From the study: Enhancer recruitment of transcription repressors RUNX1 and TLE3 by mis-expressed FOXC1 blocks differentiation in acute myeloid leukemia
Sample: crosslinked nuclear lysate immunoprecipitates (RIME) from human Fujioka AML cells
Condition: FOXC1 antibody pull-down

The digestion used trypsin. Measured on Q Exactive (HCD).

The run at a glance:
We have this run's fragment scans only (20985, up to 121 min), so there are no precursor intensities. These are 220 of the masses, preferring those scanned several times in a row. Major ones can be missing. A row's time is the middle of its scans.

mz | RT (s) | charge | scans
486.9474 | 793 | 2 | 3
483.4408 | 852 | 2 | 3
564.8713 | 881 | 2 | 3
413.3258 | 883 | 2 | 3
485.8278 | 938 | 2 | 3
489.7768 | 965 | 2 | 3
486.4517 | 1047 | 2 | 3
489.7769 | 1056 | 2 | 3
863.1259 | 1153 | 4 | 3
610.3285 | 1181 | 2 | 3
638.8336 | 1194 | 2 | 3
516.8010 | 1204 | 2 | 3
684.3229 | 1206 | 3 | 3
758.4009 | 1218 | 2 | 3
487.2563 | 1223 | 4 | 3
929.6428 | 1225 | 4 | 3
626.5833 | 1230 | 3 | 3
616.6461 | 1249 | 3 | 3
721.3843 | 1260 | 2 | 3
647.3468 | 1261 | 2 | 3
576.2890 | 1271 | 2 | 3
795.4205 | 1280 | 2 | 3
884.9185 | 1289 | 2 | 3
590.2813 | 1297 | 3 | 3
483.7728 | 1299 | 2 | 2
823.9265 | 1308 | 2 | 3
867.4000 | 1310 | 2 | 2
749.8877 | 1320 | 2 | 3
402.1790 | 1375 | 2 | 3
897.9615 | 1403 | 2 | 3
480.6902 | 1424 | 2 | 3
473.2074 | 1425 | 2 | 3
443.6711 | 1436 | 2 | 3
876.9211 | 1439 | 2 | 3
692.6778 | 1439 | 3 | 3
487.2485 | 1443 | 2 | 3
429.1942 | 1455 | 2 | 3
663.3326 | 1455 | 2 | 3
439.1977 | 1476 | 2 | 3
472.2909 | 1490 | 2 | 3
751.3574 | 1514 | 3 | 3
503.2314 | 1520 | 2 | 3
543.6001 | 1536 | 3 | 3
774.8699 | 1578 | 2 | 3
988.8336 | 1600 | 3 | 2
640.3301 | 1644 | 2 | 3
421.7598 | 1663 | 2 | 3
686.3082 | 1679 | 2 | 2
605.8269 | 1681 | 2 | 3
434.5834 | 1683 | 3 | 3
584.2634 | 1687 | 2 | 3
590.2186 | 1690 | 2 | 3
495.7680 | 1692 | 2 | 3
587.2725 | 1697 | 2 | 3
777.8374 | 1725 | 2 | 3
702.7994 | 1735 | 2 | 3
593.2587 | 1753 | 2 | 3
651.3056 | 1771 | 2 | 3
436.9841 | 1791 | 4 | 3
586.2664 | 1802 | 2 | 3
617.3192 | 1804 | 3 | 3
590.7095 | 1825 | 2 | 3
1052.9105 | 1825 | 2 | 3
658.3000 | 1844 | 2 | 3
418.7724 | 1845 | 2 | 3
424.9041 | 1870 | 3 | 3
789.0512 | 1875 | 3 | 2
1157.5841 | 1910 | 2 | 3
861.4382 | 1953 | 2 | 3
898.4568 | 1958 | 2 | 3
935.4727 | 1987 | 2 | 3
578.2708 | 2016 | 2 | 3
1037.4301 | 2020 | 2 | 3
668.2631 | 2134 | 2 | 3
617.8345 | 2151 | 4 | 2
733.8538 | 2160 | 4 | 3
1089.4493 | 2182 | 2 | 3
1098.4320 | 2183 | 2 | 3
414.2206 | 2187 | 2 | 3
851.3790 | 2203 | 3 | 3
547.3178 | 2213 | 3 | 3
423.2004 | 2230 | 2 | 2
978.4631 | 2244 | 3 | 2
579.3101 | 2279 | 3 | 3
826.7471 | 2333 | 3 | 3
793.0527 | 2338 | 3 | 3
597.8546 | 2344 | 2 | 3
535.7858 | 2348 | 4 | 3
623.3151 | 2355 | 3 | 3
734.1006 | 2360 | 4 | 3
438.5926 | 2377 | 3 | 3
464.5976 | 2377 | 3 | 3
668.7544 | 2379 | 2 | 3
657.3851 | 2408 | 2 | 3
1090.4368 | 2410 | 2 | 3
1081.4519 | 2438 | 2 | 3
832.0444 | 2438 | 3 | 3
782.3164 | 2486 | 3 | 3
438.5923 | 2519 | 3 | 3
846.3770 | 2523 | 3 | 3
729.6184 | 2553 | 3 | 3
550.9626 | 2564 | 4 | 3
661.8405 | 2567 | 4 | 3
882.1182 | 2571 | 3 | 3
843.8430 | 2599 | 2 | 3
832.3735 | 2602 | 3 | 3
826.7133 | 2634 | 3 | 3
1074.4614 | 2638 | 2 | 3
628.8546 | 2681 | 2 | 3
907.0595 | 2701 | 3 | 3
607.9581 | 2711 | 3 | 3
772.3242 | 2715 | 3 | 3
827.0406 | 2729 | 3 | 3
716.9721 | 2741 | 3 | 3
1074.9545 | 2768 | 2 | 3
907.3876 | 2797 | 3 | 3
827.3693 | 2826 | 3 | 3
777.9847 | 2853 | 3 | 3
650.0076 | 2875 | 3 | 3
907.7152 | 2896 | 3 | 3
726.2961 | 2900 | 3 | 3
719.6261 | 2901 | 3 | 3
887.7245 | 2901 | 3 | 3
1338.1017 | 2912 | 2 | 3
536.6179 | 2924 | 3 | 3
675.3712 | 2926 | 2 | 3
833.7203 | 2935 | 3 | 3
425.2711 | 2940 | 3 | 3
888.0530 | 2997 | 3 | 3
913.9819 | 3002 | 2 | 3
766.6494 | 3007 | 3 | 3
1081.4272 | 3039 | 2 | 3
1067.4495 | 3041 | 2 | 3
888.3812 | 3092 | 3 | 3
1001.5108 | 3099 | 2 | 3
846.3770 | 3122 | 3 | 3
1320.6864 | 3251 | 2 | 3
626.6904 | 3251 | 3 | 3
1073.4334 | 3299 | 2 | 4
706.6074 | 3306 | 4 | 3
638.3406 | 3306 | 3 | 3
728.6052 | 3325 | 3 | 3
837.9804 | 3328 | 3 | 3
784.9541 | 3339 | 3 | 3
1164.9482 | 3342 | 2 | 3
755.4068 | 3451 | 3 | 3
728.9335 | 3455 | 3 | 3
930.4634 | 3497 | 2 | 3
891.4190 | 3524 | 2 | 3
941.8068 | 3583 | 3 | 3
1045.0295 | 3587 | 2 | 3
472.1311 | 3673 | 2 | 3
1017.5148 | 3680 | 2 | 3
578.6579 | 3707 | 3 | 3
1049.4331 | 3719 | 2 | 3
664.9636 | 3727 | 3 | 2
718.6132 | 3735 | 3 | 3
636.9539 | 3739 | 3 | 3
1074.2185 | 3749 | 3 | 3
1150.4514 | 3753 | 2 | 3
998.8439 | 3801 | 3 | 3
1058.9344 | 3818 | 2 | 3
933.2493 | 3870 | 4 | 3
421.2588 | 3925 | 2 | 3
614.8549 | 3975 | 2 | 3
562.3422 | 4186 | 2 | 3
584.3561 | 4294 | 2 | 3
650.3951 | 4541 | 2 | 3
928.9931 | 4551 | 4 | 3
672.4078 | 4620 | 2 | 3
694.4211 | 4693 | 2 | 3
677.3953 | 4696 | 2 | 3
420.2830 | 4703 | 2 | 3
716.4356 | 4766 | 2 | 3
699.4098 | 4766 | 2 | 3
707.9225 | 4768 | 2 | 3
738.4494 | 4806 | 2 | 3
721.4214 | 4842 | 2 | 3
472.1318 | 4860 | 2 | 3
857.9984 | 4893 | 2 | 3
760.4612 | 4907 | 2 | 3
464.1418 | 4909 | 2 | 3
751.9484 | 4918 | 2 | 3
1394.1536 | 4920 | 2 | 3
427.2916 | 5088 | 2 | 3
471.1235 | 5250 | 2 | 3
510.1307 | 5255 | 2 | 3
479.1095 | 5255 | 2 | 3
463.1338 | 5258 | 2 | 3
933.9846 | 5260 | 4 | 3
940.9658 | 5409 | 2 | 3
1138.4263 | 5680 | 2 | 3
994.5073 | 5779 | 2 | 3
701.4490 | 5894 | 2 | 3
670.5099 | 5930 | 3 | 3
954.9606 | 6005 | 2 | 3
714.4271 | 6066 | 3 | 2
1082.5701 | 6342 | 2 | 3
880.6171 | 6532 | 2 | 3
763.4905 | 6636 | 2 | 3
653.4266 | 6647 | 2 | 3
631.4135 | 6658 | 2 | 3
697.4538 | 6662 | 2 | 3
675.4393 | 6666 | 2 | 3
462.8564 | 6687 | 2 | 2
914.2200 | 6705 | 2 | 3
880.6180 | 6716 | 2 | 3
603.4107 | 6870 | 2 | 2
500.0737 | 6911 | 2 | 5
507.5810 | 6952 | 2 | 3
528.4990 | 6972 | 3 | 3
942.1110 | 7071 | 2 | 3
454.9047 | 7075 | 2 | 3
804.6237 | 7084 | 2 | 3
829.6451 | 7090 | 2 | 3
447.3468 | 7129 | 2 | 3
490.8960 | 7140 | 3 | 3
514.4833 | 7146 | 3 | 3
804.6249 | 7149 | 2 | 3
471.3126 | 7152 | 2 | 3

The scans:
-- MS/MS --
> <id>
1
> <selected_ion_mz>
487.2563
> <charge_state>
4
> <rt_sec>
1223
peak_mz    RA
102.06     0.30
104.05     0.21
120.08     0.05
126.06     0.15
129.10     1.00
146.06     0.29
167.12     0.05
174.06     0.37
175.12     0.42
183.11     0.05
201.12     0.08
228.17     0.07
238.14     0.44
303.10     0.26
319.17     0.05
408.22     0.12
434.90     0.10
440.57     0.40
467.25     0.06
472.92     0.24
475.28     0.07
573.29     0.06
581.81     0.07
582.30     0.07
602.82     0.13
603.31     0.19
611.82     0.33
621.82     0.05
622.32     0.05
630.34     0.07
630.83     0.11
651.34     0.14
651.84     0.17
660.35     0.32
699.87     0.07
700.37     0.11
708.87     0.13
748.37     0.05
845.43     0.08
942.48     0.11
Peptide: [+42.0106]-MEVKPPPGRPQPDSGRR
Certainty: firm
Lower-ranked matches: none found
From: Heterogeneous nuclear ribonucleoprotein A3 (HNRNPA3, P51991)
Fragment annotation:
y(4)++	238.14
y(1)	175.12
y(12)+++	440.57
b(1)	174.06
y(11)++	611.82
y(12)++	660.35
imm E	102.06
a(1)	146.06
b(2)	303.10
y(13)+++	472.92
imm M	104.05
y(11)-NH3++	603.31
y(12)-NH3++	651.84
y(12)-H2O++	651.34
y(11)-H2O++	602.82
y(13)++	708.87
y(11)+++	408.22
y(13)-NH3++	700.37
y(13)-H2O++	699.87
b(11)++	630.34
y(4)	475.28
int. VK	228.17
b(11)-NH3++	621.82

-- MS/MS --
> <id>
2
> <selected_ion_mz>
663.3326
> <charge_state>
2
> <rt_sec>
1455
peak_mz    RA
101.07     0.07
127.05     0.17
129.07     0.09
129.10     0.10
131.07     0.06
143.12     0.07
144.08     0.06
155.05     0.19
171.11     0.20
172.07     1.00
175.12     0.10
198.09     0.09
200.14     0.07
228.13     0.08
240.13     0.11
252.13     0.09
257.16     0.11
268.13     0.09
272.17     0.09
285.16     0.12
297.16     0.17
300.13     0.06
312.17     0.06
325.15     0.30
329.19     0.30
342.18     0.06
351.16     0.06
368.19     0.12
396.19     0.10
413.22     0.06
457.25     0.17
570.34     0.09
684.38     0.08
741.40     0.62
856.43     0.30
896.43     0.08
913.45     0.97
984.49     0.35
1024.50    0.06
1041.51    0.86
Peptide: GNLGAGN[+0.9840]GNLQGPR
Certainty: firm
Lower-ranked matches: none found
From: Matrin-3 (MATR3, P43243)
Fragment annotation:
b(2)	172.07
y(9)	913.45
y(11)	1041.51
y(7)	741.40
y(10)	984.49
y(3)	329.19
b(4)-NH3	325.15
y(8)	856.43
int. LG	171.11
b(2)-NH3	155.05
y(4)	457.25
b(3)	285.16
a(3)	257.16
y(1)	175.12
b(5)-NH3	396.19
y(2)	272.17
int. GA	129.07
b(3)-NH3	268.13
y(5)	570.34
y(9)-NH3	896.43
y(6)	684.38
int. NL	228.13
int. LG-CO	143.12
imm Q	101.07
int. NL-CO	200.14
a(2)	144.08
y(3)-NH3	312.17
b(5)	413.22
b(4)	342.18

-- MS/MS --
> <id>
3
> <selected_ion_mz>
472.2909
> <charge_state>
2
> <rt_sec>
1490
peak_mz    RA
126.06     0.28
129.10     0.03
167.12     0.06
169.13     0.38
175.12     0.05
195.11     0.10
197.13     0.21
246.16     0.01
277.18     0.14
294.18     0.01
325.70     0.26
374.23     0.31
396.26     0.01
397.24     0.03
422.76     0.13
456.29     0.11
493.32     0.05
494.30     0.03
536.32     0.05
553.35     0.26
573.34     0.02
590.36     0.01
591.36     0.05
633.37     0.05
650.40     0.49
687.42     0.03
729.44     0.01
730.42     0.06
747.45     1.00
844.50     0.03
Peptide: VPPPPPIAR
Certainty: firm
Lower-ranked matches: none found
From: Heterogeneous nuclear ribonucleoproteins C1/C2 (HNRNPC, P07910)
Fragment annotation:
y(7)	747.45
y(6)	650.40
a(2)	169.13
y(7)++	374.23
y(6)++	325.70
y(5)	553.35
b(2)	197.13
y(5)++	277.18
y(8)++	422.76
y(4)	456.29
int. PP	195.11
int. PP-CO	167.12
y(7)-NH3	730.42
y(6)-NH3	633.37
y(1)	175.12
y(5)-NH3	536.32
y(8)	844.50
int. PPPPIA	573.34
y(2)	246.16
b(3)	294.18

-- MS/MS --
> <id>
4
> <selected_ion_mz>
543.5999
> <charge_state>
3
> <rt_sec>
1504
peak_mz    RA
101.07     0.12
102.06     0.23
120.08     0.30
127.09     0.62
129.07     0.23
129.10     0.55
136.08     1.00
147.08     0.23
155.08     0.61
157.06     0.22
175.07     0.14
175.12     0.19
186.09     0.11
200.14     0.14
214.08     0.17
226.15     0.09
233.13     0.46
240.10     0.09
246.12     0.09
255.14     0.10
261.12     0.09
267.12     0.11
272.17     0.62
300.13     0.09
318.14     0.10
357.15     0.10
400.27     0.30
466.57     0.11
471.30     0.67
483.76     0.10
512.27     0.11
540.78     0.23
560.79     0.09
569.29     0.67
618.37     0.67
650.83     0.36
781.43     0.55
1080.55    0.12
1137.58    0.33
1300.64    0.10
Peptide: SSGPYGGGGQYFAKPR
Certainty: firm
Lower-ranked matches: none found
From: Heterogeneous nuclear ribonucleoprotein A1 (HNRNPA1, P09651)
Fragment annotation:
imm Y	136.08
y(5)	618.37
y(4)	471.30
y(11)++	569.29
int. GP-CO	127.09
y(2)	272.17
int. GP	155.08
y(6)	781.43
int. PY-CO	233.13
y(12)++	650.83
y(11)	1137.58
imm F	120.08
y(3)	400.27
y(10)++	540.78
a(2)	147.08
b(2)-H2O	157.06
y(1)	175.12
b(3)-H2O	214.08
int. AK	200.14
b(2)	175.07
imm Q	101.07
y(10)	1080.55
int. GQ	186.09
y(9)++	512.27
y(13)+++	466.57
y(2)-NH3	255.14
int. GPY	318.14
y(8)++	483.76
y(12)	1300.64
int. KP	226.15
int. PY	261.12
int. GGGQ	300.13
y(11)-NH3++	560.79

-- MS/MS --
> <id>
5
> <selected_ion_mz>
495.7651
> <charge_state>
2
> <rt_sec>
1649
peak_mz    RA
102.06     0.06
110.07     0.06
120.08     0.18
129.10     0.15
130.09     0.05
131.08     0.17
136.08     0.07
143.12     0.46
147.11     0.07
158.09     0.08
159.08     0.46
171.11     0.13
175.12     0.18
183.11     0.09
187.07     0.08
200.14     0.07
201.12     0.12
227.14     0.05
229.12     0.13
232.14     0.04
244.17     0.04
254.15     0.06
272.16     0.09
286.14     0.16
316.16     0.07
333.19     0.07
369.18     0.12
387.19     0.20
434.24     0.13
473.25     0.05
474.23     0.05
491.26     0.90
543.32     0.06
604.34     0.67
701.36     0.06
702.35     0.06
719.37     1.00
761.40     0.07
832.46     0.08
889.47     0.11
Peptide: TGIDLGTTGR
Certainty: firm
Lower-ranked matches: none found
From: RNA-binding protein 39 (RBM39, Q14498)
Fragment annotation:
y(7)	719.37
y(5)	491.26
y(6)	604.34
int. GI-CO	143.12
b(2)	159.08
b(4)	387.19
y(1)	175.12
a(2)	131.08
int. GID	286.14
y(4)	434.24
int. GI	171.11
int. ID	229.12
b(4)-H2O	369.18
int. ID-CO	201.12
y(9)	889.47
b(3)	272.16
y(1)-NH3	158.09
y(8)	832.46
y(3)	333.19
y(3)-NH3	316.16
y(7)-H2O	701.36
b(3)-H2O	254.15
y(7)-NH3	702.35
y(5)-H2O	473.25
y(5)-NH3	474.23
y(2)	232.14
a(3)	244.17

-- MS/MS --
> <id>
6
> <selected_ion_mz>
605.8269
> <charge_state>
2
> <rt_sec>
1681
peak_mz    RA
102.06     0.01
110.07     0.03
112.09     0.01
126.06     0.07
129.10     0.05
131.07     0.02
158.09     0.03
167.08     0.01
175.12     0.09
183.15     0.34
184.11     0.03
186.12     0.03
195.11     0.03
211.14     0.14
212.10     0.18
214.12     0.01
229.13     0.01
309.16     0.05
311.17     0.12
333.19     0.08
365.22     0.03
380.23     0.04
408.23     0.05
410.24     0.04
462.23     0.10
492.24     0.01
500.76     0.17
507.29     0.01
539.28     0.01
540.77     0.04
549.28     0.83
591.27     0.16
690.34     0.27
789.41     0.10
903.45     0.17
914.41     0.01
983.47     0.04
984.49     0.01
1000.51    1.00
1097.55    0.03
Peptide: LPPNVVEESAR
Certainty: firm
Lower-ranked matches: none found
From: Alpha-2-macroglobulin (A2M, Q7SIH1, Bos taurus), a common contaminant
Fragment annotation:
y(9)	1000.51
y(10)++	549.28
a(2)	183.15
y(6)	690.34
int. PN	212.10
y(8)	903.45
y(9)++	500.76
y(5)	591.27
b(2)	211.14
int. PNV	311.17
y(7)	789.41
y(4)	462.23
y(1)	175.12
y(3)	333.19
int. PPN	309.16
int. PPNV	408.23
int. PNVV	410.24
y(10)-NH3++	540.77
int. PP	195.11
y(10)	1097.55
int. NV-CO	186.12
y(1)-NH3	158.09
int. PN-CO	184.11
y(9)-NH3++	492.24
y(2)-NH3	229.13
int. PPNVV	507.29
int. NV	214.12
int. PNVVE	539.28
imm R-NH3	112.09
imm E	102.06

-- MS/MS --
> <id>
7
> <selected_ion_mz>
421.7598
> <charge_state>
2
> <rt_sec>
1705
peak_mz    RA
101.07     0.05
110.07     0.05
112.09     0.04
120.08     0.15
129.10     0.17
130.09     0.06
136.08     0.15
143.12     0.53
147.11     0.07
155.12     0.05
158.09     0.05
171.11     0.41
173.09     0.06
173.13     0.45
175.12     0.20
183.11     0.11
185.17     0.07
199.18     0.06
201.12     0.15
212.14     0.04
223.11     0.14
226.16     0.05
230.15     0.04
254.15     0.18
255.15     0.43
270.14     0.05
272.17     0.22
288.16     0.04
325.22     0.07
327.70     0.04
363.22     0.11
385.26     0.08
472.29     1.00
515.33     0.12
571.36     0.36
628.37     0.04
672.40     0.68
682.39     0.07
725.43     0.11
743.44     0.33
Peptide: VATVSLPR
Certainty: firm
Lower-ranked matches: none found
From: Trypsin (P00761, Sus scrofa), a common contaminant
Fragment annotation:
y(4)	472.29
y(6)	672.40
a(2)	143.12
int. TV-CO	173.13
y(2)-NH3	255.15
b(2)	171.11
y(5)	571.36
y(7)	743.44
y(2)	272.17
y(1)	175.12
b(3)-H2O	254.15
int. TV	201.12
y(7)-H2O	725.43
int. TV-H2O	183.11
y(7)-H2O++	363.22
y(3)	385.26
int. AT	173.09
y(1)-NH3	158.09
int. TVS-H2O	270.14
y(6)-H2O++	327.70
imm R-NH3	112.09
int. TVS	288.16

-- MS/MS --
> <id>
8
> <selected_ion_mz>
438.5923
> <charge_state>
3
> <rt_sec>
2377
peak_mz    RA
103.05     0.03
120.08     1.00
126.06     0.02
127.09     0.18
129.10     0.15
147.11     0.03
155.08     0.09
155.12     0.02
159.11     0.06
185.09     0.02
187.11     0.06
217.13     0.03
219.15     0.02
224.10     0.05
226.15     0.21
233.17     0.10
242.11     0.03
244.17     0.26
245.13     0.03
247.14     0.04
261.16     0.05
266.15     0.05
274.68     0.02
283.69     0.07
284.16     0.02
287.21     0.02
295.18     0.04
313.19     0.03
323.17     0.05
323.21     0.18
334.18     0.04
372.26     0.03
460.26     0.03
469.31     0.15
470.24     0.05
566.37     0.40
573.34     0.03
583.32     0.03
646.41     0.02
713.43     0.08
Peptide: GPSVFLFPPKPK
Certainty: fair
Lower-ranked matches: GPSVFIFPPKPK [speculative]
From: Immunoglobulin gamma-1 heavy chain (P0DOX5) (or a close relative)
Fragment annotation (best match):
imm F	120.08
y(5)	566.37
y(2)	244.17
y(2)-H2O	226.15
a(2)	127.09
int. PPK	323.21
y(4)	469.31
y(1)-H2O	129.10
int. FL-CO	233.17
b(2)	155.08
y(6)	713.43
y(5)++	283.69
int. SV-CO	159.11
int. SV	187.11
b(3)-H2O	224.10
int. FL	261.16
b(5)-H2O	470.24
b(4)-H2O	323.17
int. PSV-H2O	266.15
int. SVF	334.18
int. VF	247.14
int. FP-CO	217.13
y(3)	372.26
b(3)	242.11
y(1)	147.11
b(6)-H2O	583.32
int. FP	245.13
int. PS	185.09
int. PSV	284.16
int. VF-CO	219.15

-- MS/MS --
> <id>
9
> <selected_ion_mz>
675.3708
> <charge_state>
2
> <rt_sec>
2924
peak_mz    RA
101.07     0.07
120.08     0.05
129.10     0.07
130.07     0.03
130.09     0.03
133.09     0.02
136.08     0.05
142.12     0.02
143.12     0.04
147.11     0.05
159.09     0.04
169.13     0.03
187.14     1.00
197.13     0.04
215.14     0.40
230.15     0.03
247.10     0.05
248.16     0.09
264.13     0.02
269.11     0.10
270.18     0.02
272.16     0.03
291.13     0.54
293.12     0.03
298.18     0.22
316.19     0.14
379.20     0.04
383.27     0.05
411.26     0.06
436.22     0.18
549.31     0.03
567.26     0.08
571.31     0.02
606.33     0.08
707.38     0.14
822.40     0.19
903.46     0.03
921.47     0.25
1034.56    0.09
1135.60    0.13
Peptide: TLTIVDTGIGMTK
Certainty: tentative
Lower-ranked matches: TLTLVDTGIGMTK [tentative]
From: Heat shock protein HSP 90-beta (HSP90AB1, P08238) (or a close relative)
Fragment annotation (best match):
a(2)	187.14
b(2)	215.14
y(9)	921.47
b(3)-H2O	298.18
y(8)	822.40
y(4)	436.22
b(3)	316.19
y(7)	707.38
y(11)	1135.60
y(2)	248.16
y(10)	1034.56
y(6)	606.33
y(1)-H2O	129.10
b(4)-H2O	411.26
y(1)	147.11
b(2)-H2O	197.13
y(3)	379.20
y(5)	549.31
y(1)-NH3	130.09
y(9)-H2O	903.46
int. TGI	272.16
y(2)-H2O	230.15

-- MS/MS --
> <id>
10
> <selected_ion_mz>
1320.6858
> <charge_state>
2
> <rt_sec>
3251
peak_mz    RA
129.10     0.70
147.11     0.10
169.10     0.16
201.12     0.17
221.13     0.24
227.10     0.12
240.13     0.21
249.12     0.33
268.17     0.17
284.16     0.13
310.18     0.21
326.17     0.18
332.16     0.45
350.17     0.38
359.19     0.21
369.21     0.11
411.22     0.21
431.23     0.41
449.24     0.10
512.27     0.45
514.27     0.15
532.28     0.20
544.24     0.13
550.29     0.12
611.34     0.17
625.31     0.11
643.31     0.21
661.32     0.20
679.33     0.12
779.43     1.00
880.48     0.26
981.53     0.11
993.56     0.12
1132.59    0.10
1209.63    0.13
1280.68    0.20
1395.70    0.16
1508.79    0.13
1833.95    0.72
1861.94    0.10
Peptide: TFTVTEKPEVIDASELTPAVTTYK
Certainty: firm
Lower-ranked matches: none found
From: Immunoglobulin G-binding protein G (spg, P06654, Streptococcus sp.), a common contaminant
Fragment annotation:
y(7)	779.43
y(17)	1833.95
y(1)-H2O	129.10
b(3)-H2O	332.16
y(4)	512.27
b(4)-H2O	431.23
b(3)	350.17
b(2)	249.12
y(8)	880.48
a(2)	221.13
y(3)	411.22
y(2)	310.18
int. TEK	359.19
y(12)	1280.68
b(5)-H2O	532.28
b(6)-H2O	661.32
int. PEV	326.17
y(5)	611.34
int. TV	201.12
int. PAV	268.17
int. PA	169.10
y(13)	1395.70
y(11)	1209.63
y(14)	1508.79
int. PE	227.10
y(9)	993.56
b(5)	550.29
b(6)	679.33
int. TPAV	369.21
y(18)++	981.53
b(10)	1132.59
b(17)	1861.94
b(4)	449.24
y(1)	147.11

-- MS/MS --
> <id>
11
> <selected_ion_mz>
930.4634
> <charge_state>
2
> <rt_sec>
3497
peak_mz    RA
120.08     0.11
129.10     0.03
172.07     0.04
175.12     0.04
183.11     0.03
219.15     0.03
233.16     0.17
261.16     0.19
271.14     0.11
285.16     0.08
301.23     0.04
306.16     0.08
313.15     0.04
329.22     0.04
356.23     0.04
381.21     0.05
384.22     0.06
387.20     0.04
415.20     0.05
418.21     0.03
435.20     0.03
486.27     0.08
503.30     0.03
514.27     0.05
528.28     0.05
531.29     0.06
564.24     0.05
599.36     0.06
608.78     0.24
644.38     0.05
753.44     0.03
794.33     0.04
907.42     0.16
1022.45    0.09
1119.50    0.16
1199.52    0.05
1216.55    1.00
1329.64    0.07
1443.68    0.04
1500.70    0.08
Peptide: LFVGNLPPDITEEEMR
Certainty: firm
Lower-ranked matches: none found
From: Non-POU domain-containing octamer-binding protein (NONO, Q15233)
Fragment annotation:
y(10)	1216.55
y(10)++	608.78
b(2)	261.16
a(2)	233.16
y(7)	907.42
y(9)	1119.50
imm F	120.08
int. VGN	271.14
y(8)	1022.45
y(13)	1500.70
int. GNL	285.16
y(2)	306.16
y(11)	1329.64
b(5)	531.29
int. VGNL	384.22
b(6)	644.38
b(5)-NH3	514.27
y(10)-NH3	1199.52
y(4)	564.24
y(1)	175.12
y(6)	794.33
int. GN	172.07
y(12)	1443.68
a(5)	503.30
y(3)	435.20
int. FVGN	418.21

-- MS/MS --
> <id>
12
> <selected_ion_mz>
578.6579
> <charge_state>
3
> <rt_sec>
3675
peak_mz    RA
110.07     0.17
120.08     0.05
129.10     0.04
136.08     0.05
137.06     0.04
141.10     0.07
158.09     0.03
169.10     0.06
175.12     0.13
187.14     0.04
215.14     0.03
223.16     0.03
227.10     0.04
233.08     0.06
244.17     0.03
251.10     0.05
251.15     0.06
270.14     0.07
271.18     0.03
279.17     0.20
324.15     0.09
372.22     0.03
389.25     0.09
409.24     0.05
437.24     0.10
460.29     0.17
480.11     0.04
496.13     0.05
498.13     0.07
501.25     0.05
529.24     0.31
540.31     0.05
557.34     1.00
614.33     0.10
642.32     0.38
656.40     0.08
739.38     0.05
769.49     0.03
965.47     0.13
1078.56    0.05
Peptide: DYLHLPPEIVPATLR
Certainty: firm
Lower-ranked matches: none found
From: Small ribosomal subunit protein eS10 (RPS10, P46783)
Fragment annotation:
y(5)	557.34
b(5)	642.32
b(4)	529.24
y(5)++	279.17
y(4)	460.29
imm H	110.07
b(8)	965.47
y(1)	175.12
a(5)	614.33
int. LPPE	437.24
int. PPE	324.15
y(3)	389.25
y(6)	656.40
int. PA-CO	141.10
int. PAT	270.14
int. PA	169.10
int. LH	251.15
y(5)-NH3	540.31
imm Y	136.08
a(4)	501.25
b(9)	1078.56
b(6)	739.38
a(2)	251.10
int. TL-CO	187.14
int. PE	227.10
y(2)-NH3	271.18
int. LH-CO	223.16
y(7)	769.49
int. TL	215.14
y(1)-NH3	158.09
y(3)-NH3	372.22

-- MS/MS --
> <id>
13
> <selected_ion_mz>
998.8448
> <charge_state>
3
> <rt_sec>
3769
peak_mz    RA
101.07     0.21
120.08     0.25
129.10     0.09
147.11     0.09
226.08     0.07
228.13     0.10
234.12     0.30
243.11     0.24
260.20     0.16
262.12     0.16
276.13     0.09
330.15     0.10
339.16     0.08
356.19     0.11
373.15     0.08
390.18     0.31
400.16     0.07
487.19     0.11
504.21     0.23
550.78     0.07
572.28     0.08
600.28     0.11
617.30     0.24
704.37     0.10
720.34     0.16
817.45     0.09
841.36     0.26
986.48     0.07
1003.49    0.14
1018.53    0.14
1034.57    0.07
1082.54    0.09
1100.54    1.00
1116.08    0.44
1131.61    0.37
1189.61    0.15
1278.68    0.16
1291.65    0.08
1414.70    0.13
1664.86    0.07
Peptide: NFQNIFPPSATLHLSNIPPSVSEEDLK
Certainty: good
Lower-ranked matches: none found
From: Polypyrimidine tract-binding protein 1 (PTBP1, P26599)
Fragment annotation:
y(10)	1100.54
y(21)++	1116.08
b(3)	390.18
a(2)	234.12
imm F	120.08
int. QN	243.11
b(5)	617.30
imm Q	101.07
b(2)	262.12
y(2)	260.20
y(6)	720.34
y(22)++	1189.61
y(9)	1003.49
y(13)	1414.70
b(4)-NH3	487.19
int. QNI	356.19
b(5)-NH3	600.28
int. NI	228.13
y(1)-H2O	129.10
int. FQ	276.13
y(10)-H2O	1082.54
y(1)	147.11
b(3)-NH3	373.15
y(15)	1664.86
y(10)++	550.78

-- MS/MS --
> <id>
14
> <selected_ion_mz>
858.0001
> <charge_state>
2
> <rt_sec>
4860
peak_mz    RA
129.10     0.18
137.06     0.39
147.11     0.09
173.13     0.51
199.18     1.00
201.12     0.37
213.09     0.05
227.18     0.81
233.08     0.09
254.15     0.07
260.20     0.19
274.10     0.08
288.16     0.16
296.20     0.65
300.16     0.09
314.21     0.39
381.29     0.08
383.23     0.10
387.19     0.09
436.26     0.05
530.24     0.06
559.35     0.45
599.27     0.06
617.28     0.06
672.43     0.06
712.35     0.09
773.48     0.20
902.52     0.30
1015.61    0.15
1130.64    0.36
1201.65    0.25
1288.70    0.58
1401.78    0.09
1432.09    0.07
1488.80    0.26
Peptide: ILSISADIETIGEILK
Certainty: firm
Lower-ranked matches: none found
From: Heterogeneous nuclear ribonucleoprotein K (HNRNPK, P61978)
Fragment annotation:
a(2)	199.18
b(2)	227.18
b(3)-H2O	296.20
y(12)	1288.70
int. LS-CO	173.13
y(5)	559.35
b(3)	314.21
int. LS	201.12
y(10)	1130.64
y(8)	902.52
y(14)	1488.80
y(11)	1201.65
y(7)	773.48
y(2)	260.20
y(1)-H2O	129.10
int. SIS	288.16
y(9)	1015.61
y(1)	147.11
y(13)	1401.78
int. ADI	300.16
int. ISAD	387.19
int. SAD	274.10
y(6)	672.43

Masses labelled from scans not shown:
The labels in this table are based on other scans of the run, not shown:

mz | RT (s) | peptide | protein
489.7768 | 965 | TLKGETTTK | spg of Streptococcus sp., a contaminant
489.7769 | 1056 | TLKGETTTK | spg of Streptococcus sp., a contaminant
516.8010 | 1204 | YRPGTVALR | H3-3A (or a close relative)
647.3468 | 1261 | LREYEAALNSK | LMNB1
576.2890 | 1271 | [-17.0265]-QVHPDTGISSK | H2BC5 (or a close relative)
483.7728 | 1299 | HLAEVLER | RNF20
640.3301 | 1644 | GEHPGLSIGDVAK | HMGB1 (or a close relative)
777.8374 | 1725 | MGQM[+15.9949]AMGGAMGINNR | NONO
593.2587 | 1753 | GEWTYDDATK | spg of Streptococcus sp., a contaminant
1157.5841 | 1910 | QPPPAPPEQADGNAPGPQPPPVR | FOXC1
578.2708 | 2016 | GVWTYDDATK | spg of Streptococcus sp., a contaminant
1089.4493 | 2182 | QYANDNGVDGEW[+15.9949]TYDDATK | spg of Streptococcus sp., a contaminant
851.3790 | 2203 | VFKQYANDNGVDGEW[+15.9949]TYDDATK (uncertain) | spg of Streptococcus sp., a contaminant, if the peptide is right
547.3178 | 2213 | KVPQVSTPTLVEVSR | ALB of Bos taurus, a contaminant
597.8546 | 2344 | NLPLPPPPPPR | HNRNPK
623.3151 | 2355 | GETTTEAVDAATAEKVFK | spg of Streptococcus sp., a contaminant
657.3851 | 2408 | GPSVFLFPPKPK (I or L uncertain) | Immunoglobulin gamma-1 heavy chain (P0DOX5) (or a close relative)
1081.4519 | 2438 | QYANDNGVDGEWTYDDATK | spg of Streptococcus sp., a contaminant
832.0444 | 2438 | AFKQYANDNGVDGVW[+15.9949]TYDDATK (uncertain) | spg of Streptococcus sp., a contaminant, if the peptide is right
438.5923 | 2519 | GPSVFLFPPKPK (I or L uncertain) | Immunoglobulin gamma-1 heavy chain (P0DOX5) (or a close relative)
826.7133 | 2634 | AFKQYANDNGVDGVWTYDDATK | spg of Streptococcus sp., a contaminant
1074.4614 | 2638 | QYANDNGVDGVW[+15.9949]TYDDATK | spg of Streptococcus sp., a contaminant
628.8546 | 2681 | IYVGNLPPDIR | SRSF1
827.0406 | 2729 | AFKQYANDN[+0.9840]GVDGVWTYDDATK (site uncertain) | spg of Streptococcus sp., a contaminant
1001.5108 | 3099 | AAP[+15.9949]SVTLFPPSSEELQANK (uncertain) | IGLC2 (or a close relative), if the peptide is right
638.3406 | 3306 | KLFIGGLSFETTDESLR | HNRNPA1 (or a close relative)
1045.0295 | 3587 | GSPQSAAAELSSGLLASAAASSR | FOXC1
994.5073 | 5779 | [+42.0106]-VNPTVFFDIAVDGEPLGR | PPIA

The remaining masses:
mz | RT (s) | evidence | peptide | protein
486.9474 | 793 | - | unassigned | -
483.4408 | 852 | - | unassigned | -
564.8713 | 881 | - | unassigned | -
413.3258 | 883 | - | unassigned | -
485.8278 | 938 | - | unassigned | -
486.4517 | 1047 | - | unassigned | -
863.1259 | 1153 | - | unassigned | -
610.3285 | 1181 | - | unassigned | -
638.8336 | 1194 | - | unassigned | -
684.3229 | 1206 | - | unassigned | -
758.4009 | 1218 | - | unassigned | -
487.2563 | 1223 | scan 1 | [+42.0106]-MEVKPPPGRPQPDSGRR | HNRNPA3
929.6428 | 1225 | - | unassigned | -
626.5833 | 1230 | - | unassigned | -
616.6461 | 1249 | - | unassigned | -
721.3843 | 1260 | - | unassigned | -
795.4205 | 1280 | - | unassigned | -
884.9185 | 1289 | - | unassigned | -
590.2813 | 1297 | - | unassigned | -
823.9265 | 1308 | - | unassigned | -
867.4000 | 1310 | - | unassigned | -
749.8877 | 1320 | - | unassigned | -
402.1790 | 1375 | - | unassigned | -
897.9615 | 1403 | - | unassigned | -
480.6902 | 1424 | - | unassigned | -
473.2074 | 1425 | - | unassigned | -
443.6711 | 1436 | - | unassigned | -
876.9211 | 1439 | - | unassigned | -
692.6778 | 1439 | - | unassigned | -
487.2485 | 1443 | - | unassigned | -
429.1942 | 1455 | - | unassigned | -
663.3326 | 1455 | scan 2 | GNLGAGN[+0.9840]GNLQGPR | MATR3
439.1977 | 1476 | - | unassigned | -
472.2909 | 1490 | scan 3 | VPPPPPIAR | HNRNPC
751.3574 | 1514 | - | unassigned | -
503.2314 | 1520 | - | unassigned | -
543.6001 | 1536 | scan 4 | SSGPYGGGGQYFAKPR | HNRNPA1
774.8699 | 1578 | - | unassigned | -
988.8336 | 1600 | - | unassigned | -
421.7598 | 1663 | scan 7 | VATVSLPR | Trypsin (P00761) of Sus scrofa, a contaminant
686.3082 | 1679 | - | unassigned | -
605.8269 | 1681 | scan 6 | LPPNVVEESAR | A2M of Bos taurus, a contaminant
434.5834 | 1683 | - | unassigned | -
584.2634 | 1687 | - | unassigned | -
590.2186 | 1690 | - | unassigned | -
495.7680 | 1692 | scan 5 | TGIDLGTTGR | RBM39
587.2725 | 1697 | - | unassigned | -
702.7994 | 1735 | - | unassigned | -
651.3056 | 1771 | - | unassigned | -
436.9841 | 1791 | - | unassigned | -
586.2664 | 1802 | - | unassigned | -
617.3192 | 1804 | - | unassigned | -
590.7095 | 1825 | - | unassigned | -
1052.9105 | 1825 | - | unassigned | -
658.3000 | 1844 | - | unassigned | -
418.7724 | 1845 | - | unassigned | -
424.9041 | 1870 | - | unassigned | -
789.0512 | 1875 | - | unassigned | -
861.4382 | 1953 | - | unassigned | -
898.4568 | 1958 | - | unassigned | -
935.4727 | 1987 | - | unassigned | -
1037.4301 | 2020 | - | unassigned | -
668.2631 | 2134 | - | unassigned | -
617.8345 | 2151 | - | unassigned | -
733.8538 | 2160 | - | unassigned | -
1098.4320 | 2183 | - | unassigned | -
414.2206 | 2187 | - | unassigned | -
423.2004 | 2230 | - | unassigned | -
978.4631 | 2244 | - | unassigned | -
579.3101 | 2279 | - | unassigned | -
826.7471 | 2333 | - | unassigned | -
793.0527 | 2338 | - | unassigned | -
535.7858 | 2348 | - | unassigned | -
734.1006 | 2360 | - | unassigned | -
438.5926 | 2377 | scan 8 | GPSVFLFPPKPK (I or L uncertain) | Immunoglobulin gamma-1 heavy chain (P0DOX5) (or a close relative)
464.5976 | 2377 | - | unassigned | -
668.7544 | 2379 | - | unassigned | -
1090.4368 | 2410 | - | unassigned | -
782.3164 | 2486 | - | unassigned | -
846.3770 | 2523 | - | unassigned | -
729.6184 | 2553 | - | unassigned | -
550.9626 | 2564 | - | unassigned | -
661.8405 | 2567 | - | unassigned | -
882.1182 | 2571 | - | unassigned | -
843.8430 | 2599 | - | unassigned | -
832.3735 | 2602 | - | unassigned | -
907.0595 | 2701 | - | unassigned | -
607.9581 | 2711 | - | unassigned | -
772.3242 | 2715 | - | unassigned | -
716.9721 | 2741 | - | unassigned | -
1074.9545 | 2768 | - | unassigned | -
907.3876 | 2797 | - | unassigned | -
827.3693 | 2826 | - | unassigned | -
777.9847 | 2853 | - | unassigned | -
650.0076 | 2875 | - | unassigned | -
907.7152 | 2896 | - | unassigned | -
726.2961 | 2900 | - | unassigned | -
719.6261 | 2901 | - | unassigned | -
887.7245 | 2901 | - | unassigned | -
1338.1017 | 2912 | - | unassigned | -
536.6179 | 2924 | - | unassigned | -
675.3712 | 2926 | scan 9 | TLTIVDTGIGMTK (I or L uncertain) | HSP90AB1 (or a close relative)
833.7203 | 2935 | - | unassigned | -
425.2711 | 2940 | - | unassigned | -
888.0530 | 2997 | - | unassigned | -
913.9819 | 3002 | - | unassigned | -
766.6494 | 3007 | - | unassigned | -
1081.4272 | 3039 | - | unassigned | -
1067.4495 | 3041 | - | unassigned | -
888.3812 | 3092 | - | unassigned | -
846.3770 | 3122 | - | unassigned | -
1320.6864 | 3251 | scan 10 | TFTVTEKPEVIDASELTPAVTTYK | spg of Streptococcus sp., a contaminant
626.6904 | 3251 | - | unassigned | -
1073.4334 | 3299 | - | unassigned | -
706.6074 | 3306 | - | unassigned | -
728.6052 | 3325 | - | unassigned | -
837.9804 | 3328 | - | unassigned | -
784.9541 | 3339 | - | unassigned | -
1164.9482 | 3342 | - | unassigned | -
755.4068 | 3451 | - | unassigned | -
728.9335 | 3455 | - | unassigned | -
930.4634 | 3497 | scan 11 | LFVGNLPPDITEEEMR | NONO
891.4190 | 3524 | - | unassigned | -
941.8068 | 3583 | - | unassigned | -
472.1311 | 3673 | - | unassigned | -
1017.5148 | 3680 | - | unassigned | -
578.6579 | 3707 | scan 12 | DYLHLPPEIVPATLR | RPS10
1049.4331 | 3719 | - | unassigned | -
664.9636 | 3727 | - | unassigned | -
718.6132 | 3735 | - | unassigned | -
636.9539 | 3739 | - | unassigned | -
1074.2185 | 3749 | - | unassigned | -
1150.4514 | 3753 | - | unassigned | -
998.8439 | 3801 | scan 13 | NFQNIFPPSATLHLSNIPPSVSEEDLK | PTBP1
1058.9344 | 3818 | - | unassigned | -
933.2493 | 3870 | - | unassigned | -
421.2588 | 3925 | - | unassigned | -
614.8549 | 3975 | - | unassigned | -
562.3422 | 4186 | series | probably an ethoxylated polymer, in a series 44.026 Da apart in neutral mass | -
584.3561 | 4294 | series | probably an ethoxylated polymer, in a series 44.026 Da apart in neutral mass | -
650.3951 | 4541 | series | probably an ethoxylated polymer, in a series 44.026 Da apart in neutral mass | -
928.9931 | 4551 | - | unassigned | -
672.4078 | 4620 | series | probably an ethoxylated polymer, in a series 44.026 Da apart in neutral mass | -
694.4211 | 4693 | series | probably an ethoxylated polymer, in a series 44.026 Da apart in neutral mass | -
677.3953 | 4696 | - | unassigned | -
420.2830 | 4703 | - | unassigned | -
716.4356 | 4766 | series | probably an ethoxylated polymer, in a series 44.026 Da apart in neutral mass | -
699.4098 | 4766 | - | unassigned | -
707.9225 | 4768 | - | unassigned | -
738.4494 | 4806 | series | probably an ethoxylated polymer, in a series 44.026 Da apart in neutral mass | -
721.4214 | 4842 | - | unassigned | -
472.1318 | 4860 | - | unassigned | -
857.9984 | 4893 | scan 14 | ILSISADIETIGEILK | HNRNPK
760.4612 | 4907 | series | probably an ethoxylated polymer, in a series 44.026 Da apart in neutral mass | -
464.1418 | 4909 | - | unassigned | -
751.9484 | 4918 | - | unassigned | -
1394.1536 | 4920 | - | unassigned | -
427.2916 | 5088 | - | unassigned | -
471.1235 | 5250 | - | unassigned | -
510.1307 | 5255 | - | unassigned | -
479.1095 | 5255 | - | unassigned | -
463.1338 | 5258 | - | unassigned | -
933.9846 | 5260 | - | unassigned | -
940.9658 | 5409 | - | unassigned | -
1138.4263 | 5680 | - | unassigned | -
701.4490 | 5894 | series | probably an ethoxylated polymer, in a series 44.026 Da apart in neutral mass | -
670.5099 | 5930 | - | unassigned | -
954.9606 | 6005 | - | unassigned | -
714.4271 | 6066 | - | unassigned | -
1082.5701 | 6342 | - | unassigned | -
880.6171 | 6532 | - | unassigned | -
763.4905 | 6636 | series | probably an ethoxylated polymer, in a series 44.026 Da apart in neutral mass | -
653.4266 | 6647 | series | probably an ethoxylated polymer, in a series 44.026 Da apart in neutral mass | -
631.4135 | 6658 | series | probably an ethoxylated polymer, in a series 44.026 Da apart in neutral mass | -
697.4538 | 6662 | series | probably an ethoxylated polymer, in a series 44.026 Da apart in neutral mass | -
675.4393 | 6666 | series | probably an ethoxylated polymer, in a series 44.026 Da apart in neutral mass | -
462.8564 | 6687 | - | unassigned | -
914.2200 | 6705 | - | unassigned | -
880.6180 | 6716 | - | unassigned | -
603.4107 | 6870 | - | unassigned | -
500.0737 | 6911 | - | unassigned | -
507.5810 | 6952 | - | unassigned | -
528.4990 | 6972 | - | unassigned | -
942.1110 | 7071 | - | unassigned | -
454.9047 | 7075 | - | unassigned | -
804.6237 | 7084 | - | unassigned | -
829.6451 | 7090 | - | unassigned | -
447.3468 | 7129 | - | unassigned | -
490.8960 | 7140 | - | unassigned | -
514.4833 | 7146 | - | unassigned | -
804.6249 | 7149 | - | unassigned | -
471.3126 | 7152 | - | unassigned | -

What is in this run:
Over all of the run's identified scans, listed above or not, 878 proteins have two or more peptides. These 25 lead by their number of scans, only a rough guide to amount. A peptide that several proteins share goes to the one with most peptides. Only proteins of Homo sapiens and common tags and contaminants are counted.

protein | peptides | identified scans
Immunoglobulin G-binding protein G (spg, P06654, Streptococcus sp.), a common contaminant | 79 | 345
Heterogeneous nuclear ribonucleoprotein M (HNRNPM, P52272) | 27 | 51
Keratin, type II cytoskeletal 1 (KRT1, P04264), a common contaminant | 32 | 46
Heat shock cognate 71 kDa protein (HSPA8, P11142) | 28 | 44
Keratin, type II cytoskeletal 2 epidermal (KRT2, P35908), a common contaminant | 28 | 41
Keratin, type I cytoskeletal 10 (KRT10, P13645), a common contaminant | 25 | 40
Forkhead box protein C1 (FOXC1, Q12948) | 22 | 39
DNA-dependent protein kinase catalytic subunit (PRKDC, P78527) | 38 | 38
FK506-binding protein 15 (FKBP15, Q5T1M5) | 29 | 36
Chromodomain-helicase-DNA-binding protein 4 (CHD4, Q14839) | 31 | 35
Complement C3 (C3, Q2UVX4, Bos taurus), a common contaminant | 29 | 35
Heterogeneous nuclear ribonucleoprotein A1 (HNRNPA1, P09651) | 20 | 33
Albumin (ALB, P02769, Bos taurus), a common contaminant | 19 | 33
Poly [ADP-ribose] polymerase 1 (PARP1, P09874) | 29 | 32
Keratin, type I cytoskeletal 9 (KRT9, P35527), a common contaminant | 18 | 31
Heterogeneous nuclear ribonucleoprotein K (HNRNPK, P61978) | 18 | 30
ATP-dependent RNA helicase A (DHX9, Q08211) | 26 | 29
General transcription factor II-I (GTF2I, P78347) | 26 | 29
Matrin-3 (MATR3, P43243) | 21 | 28
Protein transport protein Sec16A (SEC16A, O15027) | 27 | 27
Alpha-2-macroglobulin (A2M, Q7SIH1, Bos taurus), a common contaminant | 21 | 27
Heterogeneous nuclear ribonucleoproteins A2/B1 (HNRNPA2B1, P22626) | 16 | 27
X-ray repair cross-complementing protein 6 (XRCC6, P12956) | 24 | 26
Far upstream element-binding protein 2 (KHSRP, Q92945) | 20 | 26
Heterogeneous nuclear ribonucleoprotein U (HNRNPU, Q00839) | 19 | 25